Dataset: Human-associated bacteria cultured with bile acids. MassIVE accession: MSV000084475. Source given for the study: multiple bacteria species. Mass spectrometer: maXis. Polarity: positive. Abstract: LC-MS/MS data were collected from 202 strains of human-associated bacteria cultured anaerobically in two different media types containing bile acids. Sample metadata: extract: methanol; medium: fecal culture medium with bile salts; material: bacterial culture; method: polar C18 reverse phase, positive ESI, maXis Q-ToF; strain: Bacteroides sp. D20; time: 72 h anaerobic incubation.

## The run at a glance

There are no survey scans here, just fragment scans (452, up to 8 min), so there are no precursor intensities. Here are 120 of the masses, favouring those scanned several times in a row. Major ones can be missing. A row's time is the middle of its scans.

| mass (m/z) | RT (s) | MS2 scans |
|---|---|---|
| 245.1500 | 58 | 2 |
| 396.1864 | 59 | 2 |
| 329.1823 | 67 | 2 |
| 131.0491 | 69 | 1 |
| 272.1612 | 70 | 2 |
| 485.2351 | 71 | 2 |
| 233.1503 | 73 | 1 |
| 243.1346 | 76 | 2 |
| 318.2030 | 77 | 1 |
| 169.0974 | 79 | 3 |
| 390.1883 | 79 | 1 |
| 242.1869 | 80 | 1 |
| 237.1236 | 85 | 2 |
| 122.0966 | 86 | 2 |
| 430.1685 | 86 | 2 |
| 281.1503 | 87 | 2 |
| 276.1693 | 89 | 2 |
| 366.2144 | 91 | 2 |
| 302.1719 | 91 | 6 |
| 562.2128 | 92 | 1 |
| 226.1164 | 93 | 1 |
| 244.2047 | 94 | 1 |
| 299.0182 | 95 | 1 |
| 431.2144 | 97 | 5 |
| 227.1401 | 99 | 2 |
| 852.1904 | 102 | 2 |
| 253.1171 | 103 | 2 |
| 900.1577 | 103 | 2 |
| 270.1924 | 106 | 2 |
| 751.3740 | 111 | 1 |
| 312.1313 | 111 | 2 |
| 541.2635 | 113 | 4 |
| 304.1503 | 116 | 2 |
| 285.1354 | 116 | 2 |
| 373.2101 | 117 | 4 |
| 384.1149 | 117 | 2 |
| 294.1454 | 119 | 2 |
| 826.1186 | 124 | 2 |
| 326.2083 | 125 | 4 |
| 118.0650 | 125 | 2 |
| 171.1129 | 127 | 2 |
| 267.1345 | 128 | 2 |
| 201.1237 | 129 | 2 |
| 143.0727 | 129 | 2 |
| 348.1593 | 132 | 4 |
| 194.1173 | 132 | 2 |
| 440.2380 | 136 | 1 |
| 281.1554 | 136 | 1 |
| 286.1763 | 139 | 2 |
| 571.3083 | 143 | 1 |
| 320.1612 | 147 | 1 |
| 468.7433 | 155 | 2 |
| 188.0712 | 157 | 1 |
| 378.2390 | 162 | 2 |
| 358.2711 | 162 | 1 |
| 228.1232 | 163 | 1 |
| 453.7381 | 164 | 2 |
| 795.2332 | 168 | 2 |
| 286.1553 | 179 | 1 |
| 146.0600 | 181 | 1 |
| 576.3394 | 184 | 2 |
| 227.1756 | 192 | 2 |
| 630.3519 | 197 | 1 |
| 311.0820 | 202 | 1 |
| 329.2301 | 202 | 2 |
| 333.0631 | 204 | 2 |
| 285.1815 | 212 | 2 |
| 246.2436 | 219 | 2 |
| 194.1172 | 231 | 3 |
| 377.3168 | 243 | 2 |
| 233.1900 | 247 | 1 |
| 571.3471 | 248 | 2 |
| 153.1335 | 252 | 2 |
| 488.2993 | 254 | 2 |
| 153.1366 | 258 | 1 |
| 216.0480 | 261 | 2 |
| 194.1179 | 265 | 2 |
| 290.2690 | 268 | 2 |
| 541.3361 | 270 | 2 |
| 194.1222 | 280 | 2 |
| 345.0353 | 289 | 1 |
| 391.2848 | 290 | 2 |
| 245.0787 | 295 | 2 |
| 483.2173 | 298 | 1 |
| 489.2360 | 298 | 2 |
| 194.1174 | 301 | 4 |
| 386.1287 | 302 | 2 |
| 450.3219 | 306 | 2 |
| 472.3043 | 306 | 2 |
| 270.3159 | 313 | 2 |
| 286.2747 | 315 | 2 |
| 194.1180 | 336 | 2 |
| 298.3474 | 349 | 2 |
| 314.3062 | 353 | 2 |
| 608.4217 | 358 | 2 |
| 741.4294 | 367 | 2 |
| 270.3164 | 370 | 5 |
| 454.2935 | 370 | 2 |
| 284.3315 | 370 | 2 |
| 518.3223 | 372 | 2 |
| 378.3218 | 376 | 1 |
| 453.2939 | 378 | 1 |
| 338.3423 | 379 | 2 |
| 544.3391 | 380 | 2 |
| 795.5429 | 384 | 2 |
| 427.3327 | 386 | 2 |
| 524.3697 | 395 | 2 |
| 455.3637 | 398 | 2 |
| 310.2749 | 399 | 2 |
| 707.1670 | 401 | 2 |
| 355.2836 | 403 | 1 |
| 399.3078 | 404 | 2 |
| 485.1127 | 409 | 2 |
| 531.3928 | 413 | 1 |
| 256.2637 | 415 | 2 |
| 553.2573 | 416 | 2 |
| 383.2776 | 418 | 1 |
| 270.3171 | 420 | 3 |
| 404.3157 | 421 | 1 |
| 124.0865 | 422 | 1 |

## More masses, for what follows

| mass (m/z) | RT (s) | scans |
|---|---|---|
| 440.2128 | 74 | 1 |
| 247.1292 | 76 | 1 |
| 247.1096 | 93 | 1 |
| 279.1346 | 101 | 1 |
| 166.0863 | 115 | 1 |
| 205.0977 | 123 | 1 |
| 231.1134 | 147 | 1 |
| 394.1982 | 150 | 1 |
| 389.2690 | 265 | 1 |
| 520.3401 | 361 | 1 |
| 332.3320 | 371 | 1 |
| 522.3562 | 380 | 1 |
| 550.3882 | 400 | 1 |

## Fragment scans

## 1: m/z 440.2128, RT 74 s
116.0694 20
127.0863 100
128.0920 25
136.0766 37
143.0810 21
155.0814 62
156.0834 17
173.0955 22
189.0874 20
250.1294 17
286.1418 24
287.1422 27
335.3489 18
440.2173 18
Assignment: [M+H]+ of C19H29N5O7; a weak lead is NCC(=O)N1CCCC1C(=O)N1CC(O)CC1C(=O)NCC(=O)N1CCCC1C(=O)O or something close to it. A better scan would help confirm this. Confidence 0.52.
Assigned peaks: 127.0863 = C6H11N2O+ | 136.0766 = C8H10NO+ | 143.0810 = C6H11N2O2+ | 155.0814 = C7H11N2O2+ | 173.0955 = C12H13O+ | 189.0874 = C7H13N2O4+ | 440.2173 = precursor

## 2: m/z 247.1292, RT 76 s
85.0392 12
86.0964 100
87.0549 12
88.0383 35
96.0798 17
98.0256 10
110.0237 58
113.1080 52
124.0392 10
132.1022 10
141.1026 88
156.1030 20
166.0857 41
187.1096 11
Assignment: Level 3: C10H18N2O5 | [M+H]+ | aspartylleucine or isomer | CC(C)CC(NC(=O)C(N)CC(=O)O)C(=O)O. Compound class: Organic acids and derivatives > Carboxylic acids and derivatives.
Assigned peaks: 85.0392 = C3H5N2O+ | 86.0964 = C5H12N+ | 87.0549 = C3H7N2O+ | 88.0383 = C3H6NO2+ | 110.0237 = C5H4NO2+ | 113.1080 = C6H13N2+ | 124.0392 = C6H6NO2+ | 132.1022 = C6H14NO2+ | 141.1026 = C7H13N2O+ | 166.0857 = C9H12NO2+

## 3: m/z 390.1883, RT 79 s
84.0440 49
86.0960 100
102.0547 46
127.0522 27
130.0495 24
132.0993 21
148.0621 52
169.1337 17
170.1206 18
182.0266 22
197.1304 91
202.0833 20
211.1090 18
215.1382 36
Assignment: [M+H]+ of C16H27N3O8; a weak lead is Glu-Leu-Glu, CC(C)CC(NC(=O)C(N)CCC(=O)O)C(=O)NC(CCC(=O)O)C(=O)O or something close to it. Confidence 0.51. Likely class: Polypeptides. A better scan would help confirm this.
Assigned peaks: 84.0440 = C4H6NO+ | 86.0960 = C5H12N+ | 102.0547 = C4H8NO2+ | 130.0495 = C5H8NO3+ | 148.0621 = C8H8N2O+• | 169.1337 = C9H17N2O+ | 211.1090 = C10H15N2O3+ | 215.1382 = C10H19N2O3+

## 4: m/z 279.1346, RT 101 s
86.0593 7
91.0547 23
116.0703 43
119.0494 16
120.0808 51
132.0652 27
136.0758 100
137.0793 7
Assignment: Formula C14H18N2O4, ion [M+H]+. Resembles tyrosyl-proline (NC(Cc1ccc(O)cc1)C(=O)N1CCCC1C(=O)O) but not peak for peak; possibly an isomer.
Assigned peaks: 91.0547 = C7H7+ | 116.0703 = C5H10NO2+ | 119.0494 = C8H7O+ | 120.0808 = C8H10N+ | 132.0652 = C5H10NO3+ | 136.0758 = C8H10NO+

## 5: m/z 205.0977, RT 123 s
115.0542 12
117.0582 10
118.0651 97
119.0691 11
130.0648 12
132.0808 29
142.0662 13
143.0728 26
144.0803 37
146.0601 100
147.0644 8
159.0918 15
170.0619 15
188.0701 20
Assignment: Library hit: Tryptophan; C11H12N2O2; [M+H]+; NC(Cc1c[nH]c2ccccc12)C(=O)O. Class: Indoles and derivatives.
Assigned peaks: 115.0542 = C9H7+ | 118.0651 = C8H8N+ (piece *c1c[nH]c2ccccc12) | 130.0648 = C9H8N+ indolylmethyl (quinolinium) | 132.0808 = C9H10N+ (piece *Cc1c[nH]c2ccccc12) | 143.0728 = C10H9N+• | 144.0803 = C10H10N+ | 146.0601 = C9H8NO+ | 159.0918 = C10H11N2+ tryptophan immonium | 188.0701 = C11H10NO2+

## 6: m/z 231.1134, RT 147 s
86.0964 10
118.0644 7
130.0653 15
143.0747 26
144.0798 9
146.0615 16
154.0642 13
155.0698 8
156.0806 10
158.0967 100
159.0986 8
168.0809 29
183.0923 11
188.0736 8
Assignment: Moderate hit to Tetrahydroharman-3-carboxylic acid, CC1NC(C(=O)O)Cc2c1[nH]c1ccccc21; C13H14N2O2 as [M+H]+. The formula is firmer than the structure. (Alkaloids and derivatives > Harmala alkaloids).
Assigned peaks: 118.0644 = C8H8N+ | 130.0653 = C9H8N+ | 154.0642 = C11H8N+ | 156.0806 = C11H10N+ | 158.0967 = C11H12N+ | 168.0809 = C12H10N+

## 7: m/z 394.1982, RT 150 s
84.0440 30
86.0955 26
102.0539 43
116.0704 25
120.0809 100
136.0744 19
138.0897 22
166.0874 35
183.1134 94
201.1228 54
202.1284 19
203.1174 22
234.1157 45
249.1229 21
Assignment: [M+H]+ of C19H27N3O6; probably Glu-Val-Phe, CC(C)C(NC(=O)C(N)CCC(=O)O)C(=O)NC(Cc1ccccc1)C(=O)O or a near isomer. Confidence 0.83.
Candidates for C19H27N3O6 [M+H]+, with the chance of each: 32% Glu-Val-Phe, CC(C)C(NC(=O)C(N)CCC(=O)O)C(=O)NC(Cc1ccccc1)C(=O)O | 7% Glu-Phe-Val, CC(C)C(NC(=O)C(Cc1ccccc1)NC(=O)C(N)CCC(=O)O)C(=O)O | 3% Val-Glu-Phe, CC(C)C(N)C(=O)NC(CCC(=O)O)C(=O)NC(Cc1ccccc1)C(=O)O | 58% something else
Assigned peaks: 84.0440 = C4H6NO+ | 86.0955 = C5H12N+ | 102.0539 = C4H8NO2+ | 116.0704 = C5H10NO2+ | 120.0809 = C8H10N+ | 136.0744 = C8H10NO+ | 183.1134 = C9H15N2O2+ | 201.1228 = C9H17N2O3+ | 203.1174 = C12H15N2O+ | 234.1157 = C16H14N2+• | 249.1229 = C13H17N2O3+

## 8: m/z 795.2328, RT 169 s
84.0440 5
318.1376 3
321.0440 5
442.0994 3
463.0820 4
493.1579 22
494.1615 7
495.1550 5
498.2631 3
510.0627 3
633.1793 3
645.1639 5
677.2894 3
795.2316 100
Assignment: [M+Na]+ of C34H44O20; a weak lead is alpha-Glucosyl Hesperidin, COc1ccc(C2CC(=O)c3c(O)cc(OC4OC(COC5OC(C)C(O)C(O)C5O)C(OC5OC(CO)C(O)C(O)C5O)C(O)C4O)cc3O2)cc1O or something close to it. Confidence 0.58.
Candidates for C34H44O20 [M+Na]+, with the chance of each: 15% alpha-Glucosyl Hesperidin, COc1ccc(C2CC(=O)c3c(O)cc(OC4OC(COC5OC(C)C(O)C(O)C5O)C(OC5OC(CO)C(O)C(O)C5O)C(O)C4O)cc3O2)cc1O | 4% COc1cc(C2CC(=O)c3c(O)cc(OC4OC(CO)C(O)C(O)C4O)cc3O2)ccc1OC1OC(COC2OC(C)C(O)C(O)C2O)C(O)C(O)C1O | 4% COc1ccc(C2CC(=O)c3c(O)cc(OC4OC(COC5OC(C)C(O)C(O)C5O)C(O)C(O)C4OC4OC(CO)C(O)C(O)C4O)cc3O2)cc1O | 77% something else
Assigned peaks: 463.0820 = C19H20NaO12+ | 493.1579 = C20H29O14+ | 495.1550 = C16H31O17+ | 633.1793 = C28H34NaO15+ | 795.2316 = precursor

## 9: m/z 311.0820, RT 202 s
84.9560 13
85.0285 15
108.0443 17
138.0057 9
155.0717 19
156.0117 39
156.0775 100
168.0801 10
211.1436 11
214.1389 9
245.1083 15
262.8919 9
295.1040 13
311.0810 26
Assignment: [M+H]+ of C12H14N4O4S; best candidate, uncertain: Sulfadoxine, COc1ncnc(NS(=O)(=O)c2ccc(N)cc2)c1OC. Confidence 0.56. Likely class: Benzene and substituted derivatives.
Candidates for C12H14N4O4S [M+H]+, with the chance of each: 56% Sulfadoxine, COc1ncnc(NS(=O)(=O)c2ccc(N)cc2)c1OC | 30% Sulfadimethoxine, COc1cc(NS(=O)(=O)c2ccc(N)cc2)nc(OC)n1 | 14% something else
Assigned peaks: 85.0285 = C4H5O2+ | 108.0443 = C6H6NO+ | 155.0717 = C11H9N+• | 156.0117 = C6H6NO2S+ | 156.0775 = C6H10N3O2+ | 311.0810 = precursor

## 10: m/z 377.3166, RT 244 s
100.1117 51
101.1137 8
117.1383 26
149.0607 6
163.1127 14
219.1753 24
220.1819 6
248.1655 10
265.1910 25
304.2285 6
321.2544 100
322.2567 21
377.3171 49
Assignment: [M+H]+ of C23H40N2O2, probably CC(C)(C)c1cc(CCC(=O)NCCCCCCN)cc(C(C)(C)C)c1O. Confidence 0.78.
Candidates for C23H40N2O2 [M+H]+, with the chance of each: 78% CC(C)(C)c1cc(CCC(=O)NCCCCCCN)cc(C(C)(C)C)c1O | 22% something else
Assigned peaks: 100.1117 = C6H14N+ (piece *CCCCCCN) | 117.1383 = C6H17N2+ (piece *NCCCCCCN) | 149.0607 = C9H9O2+ | 163.1127 = C11H15O+ | 219.1753 = C15H23O+ (piece *Cc1cc(C(C)(C)C)c(O)c(C(C)(C)C)c1) | 248.1655 = C15H22NO2+ | 265.1910 = C15H25N2O2+ | 304.2285 = C19H30NO2+ (piece *CCNC(=O)CCc1cc(C(C)(C)C)c(O)c(C(C)(C)C)c1) | 321.2544 = C19H33N2O2+ (piece *c1cc(CCC(=O)NCCCCCCN)cc(C(C)(C)C)c1O) | 377.3171 = precursor

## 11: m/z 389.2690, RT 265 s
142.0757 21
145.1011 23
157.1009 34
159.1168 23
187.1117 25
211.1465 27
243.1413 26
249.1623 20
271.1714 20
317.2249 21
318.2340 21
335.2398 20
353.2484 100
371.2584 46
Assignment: [M+H-H2O]+ of C24H38O5; probably 7-Ketodeoxycholic acid, CC(CCC(=O)O)C1CCC2C3C(=O)CC4CC(O)CCC4(C)C3CC(O)C12C or a near isomer. Confidence 0.82.
Candidates, with the chance of each: 37% 7-Ketodeoxycholic acid, CC(CCC(=O)O)C1CCC2C3C(=O)CC4CC(O)CCC4(C)C3CC(O)C12C as [M+H-H2O]+ | 9% 3,12-Diketocholanic acid, CC(CCC(=O)O)C1CCC2C3CCC4CC(=O)CCC4(C)C3CC(=O)C12C as [M+H]+ | 54% something else
Assigned peaks: 145.1011 = C11H13+ | 157.1009 = C12H13+ | 159.1168 = C12H15+ | 187.1117 = C13H15O+ | 211.1465 = C16H19+ | 317.2249 = C24H29+ | 318.2340 = C24H30+• | 353.2484 = C24H33O2+ | 371.2584 = C24H35O3+

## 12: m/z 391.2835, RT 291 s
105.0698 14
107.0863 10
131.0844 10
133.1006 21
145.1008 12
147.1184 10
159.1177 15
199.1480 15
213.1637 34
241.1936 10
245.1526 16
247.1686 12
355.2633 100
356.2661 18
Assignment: [M+H-H2O]+, C24H40O5, CC(CCC(=O)O)C1CCC2C3C(O)CC4CC(O)CCC4(C)C3CC(O)C12C, cholic acid [level 2] Ambiguous: 1beta,3alpha,7alpha-Trihydroxy-5beta-cholan-24-oic Acid (CC(CCC(=O)O)C1CCC2C3C(O)CC4CC(O)CC(O)C4(C)C3CCC12C) fits too.
Assigned peaks: 105.0698 = C8H9+ | 107.0863 = C8H11+ | 131.0844 = C10H11+ | 133.1006 = C10H13+ | 145.1008 = C11H13+ | 159.1177 = C12H15+ | 199.1480 = C15H19+ | 213.1637 = C16H21+ | 241.1936 = C18H25+ | 245.1526 = C16H21O2+ | 247.1686 = C16H23O2+ | 355.2633 = C24H35O2+

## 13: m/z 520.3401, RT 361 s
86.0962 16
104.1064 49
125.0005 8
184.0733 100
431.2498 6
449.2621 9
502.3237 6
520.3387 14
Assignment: [M+H]+ of LPC 18:2, C26H50NO7P (rule-based lipid annotation).
Assigned peaks: 86.0962 = C5H12N+ | 104.1064 = C5H14NO+ | 125.0005 = C2H6O4P+ | 184.0733 = C5H15NO4P+ | 520.3387 = precursor

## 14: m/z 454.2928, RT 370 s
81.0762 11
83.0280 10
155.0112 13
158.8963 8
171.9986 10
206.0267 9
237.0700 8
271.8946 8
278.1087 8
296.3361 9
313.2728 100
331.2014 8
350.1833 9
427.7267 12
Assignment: Level 3: LPE 16:0 | C21H44NO7P | [M+H]+.
Assigned peaks: 155.0112 = C3H8O5P+ | 313.2728 = C19H37O3+

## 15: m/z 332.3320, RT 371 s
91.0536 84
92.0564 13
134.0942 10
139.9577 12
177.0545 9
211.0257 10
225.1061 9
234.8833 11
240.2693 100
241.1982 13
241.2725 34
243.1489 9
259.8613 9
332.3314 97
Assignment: [M]+ of C23H42N; probably Benzyl-dimethyl-tetradecylammonium, CCCCCCCCCCCCCC[N+](C)(C)Cc1ccccc1 or a near isomer. Confidence 0.76. Likely class: Benzene and substituted derivatives. A better scan would help confirm this.
Candidates, with the chance of each: 36% Benzyl-dimethyl-tetradecylammonium, CCCCCCCCCCCCCC[N+](C)(C)Cc1ccccc1 as [M]+ | 3% N-benzylhexadecan-1-amine, CCCCCCCCCCCCCCCCNCc1ccccc1 as [M+H]+ | 3% Piptamine(antibiotic), CCCCCCCCCCCCCCCN(C)Cc1ccccc1 as [M+H]+ | 58% something else
Assigned peaks: 91.0536 = C7H7+ | 240.2693 = C16H34N+ | 332.3314 = precursor

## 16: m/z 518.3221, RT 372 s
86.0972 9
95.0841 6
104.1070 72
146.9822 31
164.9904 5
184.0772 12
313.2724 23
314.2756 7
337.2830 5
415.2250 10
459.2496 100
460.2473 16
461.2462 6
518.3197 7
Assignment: Level 3: C24H50NO7P | [M+Na]+ | LPC 16:0 or isomer.
Assigned peaks: 86.0972 = C5H12N+ | 104.1070 = C5H14NO+ | 146.9822 = C2H5NaO4P+ | 313.2724 = C19H37O3+ | 459.2496 = C21H41NaO7P+ | 518.3197 = precursor

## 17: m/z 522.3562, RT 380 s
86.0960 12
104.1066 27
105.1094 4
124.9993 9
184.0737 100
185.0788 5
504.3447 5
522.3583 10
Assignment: [M+H]+ of LPC 18:1, C26H52NO7P (rule-based lipid annotation).
Assigned peaks: 86.0960 = C5H12N+ | 104.1066 = C5H14NO+ | 124.9993 = C2H6O4P+ | 184.0737 = C5H15NO4P+ | 504.3447 = C26H51NO6P+ | 522.3583 = precursor

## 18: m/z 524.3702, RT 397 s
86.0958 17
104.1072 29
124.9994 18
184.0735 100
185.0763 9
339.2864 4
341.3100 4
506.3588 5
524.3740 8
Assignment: Fragments are those of a lysophosphatidylcholine. Mass fits LPC 18:0, C26H54NO7P, as [M+H]+. Branching and the place of the chain on the backbone are not determined.
Assigned peaks: 86.0958 = C5H12N+ | 104.1072 = C5H14NO+ | 124.9994 = C2H6O4P+ | 184.0735 = C5H15NO4P+ | 506.3588 = C26H53NO6P+ | 524.3740 = precursor

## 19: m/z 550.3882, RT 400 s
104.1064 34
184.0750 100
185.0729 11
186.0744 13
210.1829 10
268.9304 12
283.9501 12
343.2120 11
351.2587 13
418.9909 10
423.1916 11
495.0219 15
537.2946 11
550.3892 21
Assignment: Level 3: LPC 20:1 | C28H56NO7P | [M+H]+.
Assigned peaks: 104.1064 = C5H14NO+ | 184.0750 = C12H10NO+ | 550.3892 = precursor

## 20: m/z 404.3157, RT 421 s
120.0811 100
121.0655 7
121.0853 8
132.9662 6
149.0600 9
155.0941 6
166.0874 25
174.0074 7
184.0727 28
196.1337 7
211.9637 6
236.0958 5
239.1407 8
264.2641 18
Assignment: [M+H]+ of C25H41NO3; a weak lead is Phe-C16:0, CCCCCCCCCCCCCCCC(=O)NC(Cc1ccccc1)C(=O)O or something close to it. Confidence 0.51. Likely class: Carboxylic acids and derivatives.
Assigned peaks: 120.0811 = C8H10N+ | 121.0655 = C8H9O+ | 149.0600 = C9H9O2+ | 196.1337 = C11H18NO2+

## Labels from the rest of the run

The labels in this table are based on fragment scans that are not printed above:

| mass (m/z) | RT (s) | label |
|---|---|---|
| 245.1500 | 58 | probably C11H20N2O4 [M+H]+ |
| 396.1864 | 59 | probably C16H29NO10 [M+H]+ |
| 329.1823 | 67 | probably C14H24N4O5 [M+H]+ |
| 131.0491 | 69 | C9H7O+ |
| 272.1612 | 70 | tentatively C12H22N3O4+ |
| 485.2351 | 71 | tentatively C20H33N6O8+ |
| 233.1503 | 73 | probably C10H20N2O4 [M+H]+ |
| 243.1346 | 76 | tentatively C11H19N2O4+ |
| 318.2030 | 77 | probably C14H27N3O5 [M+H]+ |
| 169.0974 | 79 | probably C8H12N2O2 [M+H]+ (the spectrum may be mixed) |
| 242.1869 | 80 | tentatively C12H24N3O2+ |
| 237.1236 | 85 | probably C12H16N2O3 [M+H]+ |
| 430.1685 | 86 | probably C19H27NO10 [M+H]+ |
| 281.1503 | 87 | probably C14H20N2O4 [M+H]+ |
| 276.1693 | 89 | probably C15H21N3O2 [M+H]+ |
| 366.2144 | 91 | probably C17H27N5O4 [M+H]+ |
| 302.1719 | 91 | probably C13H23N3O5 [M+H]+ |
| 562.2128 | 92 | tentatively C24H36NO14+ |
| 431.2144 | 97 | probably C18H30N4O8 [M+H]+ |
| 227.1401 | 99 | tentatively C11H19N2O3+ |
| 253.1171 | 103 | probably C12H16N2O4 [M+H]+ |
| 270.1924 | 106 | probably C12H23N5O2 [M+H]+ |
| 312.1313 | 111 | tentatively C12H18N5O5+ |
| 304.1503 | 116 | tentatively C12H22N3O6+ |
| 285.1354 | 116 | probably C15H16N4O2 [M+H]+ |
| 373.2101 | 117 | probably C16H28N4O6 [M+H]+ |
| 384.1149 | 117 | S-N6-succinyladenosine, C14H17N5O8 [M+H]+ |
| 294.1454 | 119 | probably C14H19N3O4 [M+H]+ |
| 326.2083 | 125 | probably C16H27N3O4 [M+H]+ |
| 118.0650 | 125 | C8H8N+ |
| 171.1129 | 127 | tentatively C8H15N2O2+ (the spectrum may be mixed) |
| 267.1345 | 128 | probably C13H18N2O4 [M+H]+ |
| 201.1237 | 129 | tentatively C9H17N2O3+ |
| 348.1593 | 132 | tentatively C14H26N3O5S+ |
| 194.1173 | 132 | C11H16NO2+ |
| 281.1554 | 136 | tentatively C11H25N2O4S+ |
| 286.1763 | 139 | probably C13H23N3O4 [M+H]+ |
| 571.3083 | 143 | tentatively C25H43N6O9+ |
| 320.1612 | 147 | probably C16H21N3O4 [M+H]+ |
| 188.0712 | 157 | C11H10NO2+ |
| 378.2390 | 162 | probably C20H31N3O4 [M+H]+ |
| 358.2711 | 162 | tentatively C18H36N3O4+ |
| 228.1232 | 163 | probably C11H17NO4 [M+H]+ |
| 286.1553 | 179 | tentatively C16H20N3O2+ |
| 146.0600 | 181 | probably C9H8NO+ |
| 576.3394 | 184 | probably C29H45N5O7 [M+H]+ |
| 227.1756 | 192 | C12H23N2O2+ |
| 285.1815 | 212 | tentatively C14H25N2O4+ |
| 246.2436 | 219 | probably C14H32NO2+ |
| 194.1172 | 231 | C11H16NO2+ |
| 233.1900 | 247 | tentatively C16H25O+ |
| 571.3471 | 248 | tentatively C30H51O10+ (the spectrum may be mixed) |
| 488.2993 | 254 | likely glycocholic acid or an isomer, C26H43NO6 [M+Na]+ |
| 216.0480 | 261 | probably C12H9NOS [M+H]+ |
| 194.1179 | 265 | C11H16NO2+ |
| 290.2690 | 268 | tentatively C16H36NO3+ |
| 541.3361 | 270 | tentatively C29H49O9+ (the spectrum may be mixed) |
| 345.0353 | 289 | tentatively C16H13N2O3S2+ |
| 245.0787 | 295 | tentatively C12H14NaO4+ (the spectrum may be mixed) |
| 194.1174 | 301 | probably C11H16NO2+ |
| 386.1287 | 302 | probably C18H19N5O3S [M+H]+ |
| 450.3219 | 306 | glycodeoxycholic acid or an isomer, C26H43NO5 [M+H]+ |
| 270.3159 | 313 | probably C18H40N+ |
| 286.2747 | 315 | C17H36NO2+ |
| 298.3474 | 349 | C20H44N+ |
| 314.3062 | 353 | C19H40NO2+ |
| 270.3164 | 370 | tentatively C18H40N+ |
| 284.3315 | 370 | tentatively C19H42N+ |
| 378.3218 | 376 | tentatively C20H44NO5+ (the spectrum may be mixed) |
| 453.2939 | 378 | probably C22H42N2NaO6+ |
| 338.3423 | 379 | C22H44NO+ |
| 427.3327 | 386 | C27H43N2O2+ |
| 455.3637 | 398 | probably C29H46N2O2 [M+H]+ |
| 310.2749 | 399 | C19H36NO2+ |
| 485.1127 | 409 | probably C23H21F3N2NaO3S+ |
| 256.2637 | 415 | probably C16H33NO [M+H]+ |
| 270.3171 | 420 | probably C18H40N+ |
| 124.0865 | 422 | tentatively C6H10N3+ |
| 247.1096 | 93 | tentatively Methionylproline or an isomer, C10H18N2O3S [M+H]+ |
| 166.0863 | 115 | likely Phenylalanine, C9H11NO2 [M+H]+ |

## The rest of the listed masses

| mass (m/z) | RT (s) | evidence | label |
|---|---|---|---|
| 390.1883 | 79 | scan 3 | tentatively Glu-Leu-Glu or an isomer, C16H27N3O8 [M+H]+ |
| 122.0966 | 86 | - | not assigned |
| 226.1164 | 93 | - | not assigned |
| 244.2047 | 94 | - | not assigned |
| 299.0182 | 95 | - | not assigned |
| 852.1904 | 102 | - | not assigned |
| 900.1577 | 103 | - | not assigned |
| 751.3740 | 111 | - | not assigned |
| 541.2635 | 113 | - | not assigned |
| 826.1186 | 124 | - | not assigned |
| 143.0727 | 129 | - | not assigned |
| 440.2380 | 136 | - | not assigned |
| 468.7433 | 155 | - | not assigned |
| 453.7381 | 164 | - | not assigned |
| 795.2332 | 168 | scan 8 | tentatively alpha-Glucosyl Hesperidin or an isomer, C34H44O20 [M+Na]+ |
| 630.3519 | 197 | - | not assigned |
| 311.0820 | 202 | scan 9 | tentatively Sulfadoxine, C12H14N4O4S [M+H]+, often an added standard |
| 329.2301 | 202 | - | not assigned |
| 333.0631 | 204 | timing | probably [M+Na]+ of the molecule that gives 311.0820 (tentatively Sulfadoxine), often an added standard |
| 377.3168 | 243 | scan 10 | likely CC(C)(C)c1cc(CCC(=O)NCCCCCCN)cc(C(C)(C)C)c1O, C23H40N2O2 [M+H]+, usually a lab contaminant |
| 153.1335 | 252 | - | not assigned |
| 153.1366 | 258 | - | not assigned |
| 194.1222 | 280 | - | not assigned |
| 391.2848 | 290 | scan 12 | putatively cholic acid or an isomer, C24H40O5 [M+H-H2O]+ |
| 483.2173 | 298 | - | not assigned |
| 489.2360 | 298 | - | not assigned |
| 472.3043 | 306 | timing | probably [M+Na]+ of the molecule that gives 450.3219 (glycodeoxycholic acid or an isomer) |
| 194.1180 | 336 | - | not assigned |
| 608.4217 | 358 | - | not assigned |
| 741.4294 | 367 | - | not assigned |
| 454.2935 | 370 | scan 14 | LPE 16:0, C21H44NO7P [M+H]+ |
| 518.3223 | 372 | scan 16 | tentatively LPC 16:0 or an isomer, C24H50NO7P [M+Na]+ |
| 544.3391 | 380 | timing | probably [M+Na]+ of the molecule that gives 522.3562 (LPC 18:1) |
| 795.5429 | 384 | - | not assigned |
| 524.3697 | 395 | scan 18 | LPC 18:0, C26H54NO7P [M+H]+ |
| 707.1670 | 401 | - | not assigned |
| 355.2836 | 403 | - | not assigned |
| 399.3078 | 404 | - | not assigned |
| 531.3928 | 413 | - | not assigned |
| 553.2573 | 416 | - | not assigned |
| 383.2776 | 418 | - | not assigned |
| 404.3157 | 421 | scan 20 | tentatively Phe-C16:0 or an isomer, C25H41NO3 [M+H]+ |
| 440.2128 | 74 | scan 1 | tentatively NCC(=O)N1CCCC1C(=O)N1CC(O)CC1C(=O)NCC(=O)N1CCCC1C(=O)O or an isomer, C19H29N5O7 [M+H]+ |
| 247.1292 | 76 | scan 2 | tentatively aspartylleucine or an isomer, C10H18N2O5 [M+H]+ |
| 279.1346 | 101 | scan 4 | tentatively tyrosyl-proline or an isomer, C14H18N2O4 [M+H]+ |
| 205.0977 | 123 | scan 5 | putatively Tryptophan, C11H12N2O2 [M+H]+ |
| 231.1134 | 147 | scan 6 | tentatively Tetrahydroharman-3-carboxylic acid or an isomer, C13H14N2O2 [M+H]+ |
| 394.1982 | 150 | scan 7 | likely Glu-Val-Phe or an isomer, C19H27N3O6 [M+H]+ |
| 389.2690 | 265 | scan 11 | likely 7-Ketodeoxycholic acid or an isomer, C24H38O5 [M+H-H2O]+ |
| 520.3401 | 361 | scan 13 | LPC 18:2, C26H50NO7P [M+H]+ |
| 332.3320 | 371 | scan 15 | likely Benzyl-dimethyl-tetradecylammonium or an isomer, C23H42N [M]+, usually a lab contaminant |
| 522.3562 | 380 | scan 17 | LPC 18:1, C26H52NO7P [M+H]+ |
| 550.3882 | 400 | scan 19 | LPC 20:1, C28H56NO7P [M+H]+ |

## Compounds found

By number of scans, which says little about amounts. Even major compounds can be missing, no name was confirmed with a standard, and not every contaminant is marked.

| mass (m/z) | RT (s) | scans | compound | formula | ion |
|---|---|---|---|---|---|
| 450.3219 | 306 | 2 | glycodeoxycholic acid or an isomer | C26H43NO5 | [M+H]+ |
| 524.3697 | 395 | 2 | LPC 18:0 | C26H54NO7P | [M+H]+ |
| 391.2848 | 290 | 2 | putatively cholic acid or an isomer | C24H40O5 | [M+H-H2O]+ |
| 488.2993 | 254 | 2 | likely glycocholic acid or an isomer | C26H43NO6 | [M+Na]+ |
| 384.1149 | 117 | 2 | S-N6-succinyladenosine | C14H17N5O8 | [M+H]+ |
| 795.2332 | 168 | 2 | tentatively alpha-Glucosyl Hesperidin or an isomer | C34H44O20 | [M+Na]+ |
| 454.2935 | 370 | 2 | LPE 16:0 | C21H44NO7P | [M+H]+ |
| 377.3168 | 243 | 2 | likely CC(C)(C)c1cc(CCC(=O)NCCCCCCN)cc(C(C)(C)C)c1O, usually a lab contaminant | C23H40N2O2 | [M+H]+ |
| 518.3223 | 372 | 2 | tentatively LPC 16:0 or an isomer | C24H50NO7P | [M+Na]+ |
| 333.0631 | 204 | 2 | tentatively Sulfadoxine, often an added standard | C12H14N4O4S | probably [M+Na]+ |
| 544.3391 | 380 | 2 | LPC 18:1 | C26H52NO7P | probably [M+Na]+ |
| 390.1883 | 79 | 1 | tentatively Glu-Leu-Glu or an isomer | C16H27N3O8 | [M+H]+ |
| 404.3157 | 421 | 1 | tentatively Phe-C16:0 or an isomer | C25H41NO3 | [M+H]+ |
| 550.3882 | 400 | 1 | LPC 20:1 | C28H56NO7P | [M+H]+ |
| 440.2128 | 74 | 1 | tentatively NCC(=O)N1CCCC1C(=O)N1CC(O)CC1C(=O)NCC(=O)N1CCCC1C(=O)O or an isomer | C19H29N5O7 | [M+H]+ |
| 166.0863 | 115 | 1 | likely Phenylalanine | C9H11NO2 | [M+H]+ |
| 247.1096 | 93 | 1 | tentatively Methionylproline or an isomer | C10H18N2O3S | [M+H]+ |
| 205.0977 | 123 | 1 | putatively Tryptophan | C11H12N2O2 | [M+H]+ |
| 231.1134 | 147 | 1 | tentatively Tetrahydroharman-3-carboxylic acid or an isomer | C13H14N2O2 | [M+H]+ |
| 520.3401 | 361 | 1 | LPC 18:2 | C26H50NO7P | [M+H]+ |
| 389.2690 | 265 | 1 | likely 7-Ketodeoxycholic acid or an isomer | C24H38O5 | [M+H-H2O]+ |
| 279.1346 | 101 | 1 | tentatively tyrosyl-proline or an isomer | C14H18N2O4 | [M+H]+ |
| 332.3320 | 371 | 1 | likely Benzyl-dimethyl-tetradecylammonium or an isomer, usually a lab contaminant | C23H42N | [M]+ |
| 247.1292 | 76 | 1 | tentatively aspartylleucine or an isomer | C10H18N2O5 | [M+H]+ |
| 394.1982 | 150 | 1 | likely Glu-Val-Phe or an isomer | C19H27N3O6 | [M+H]+ |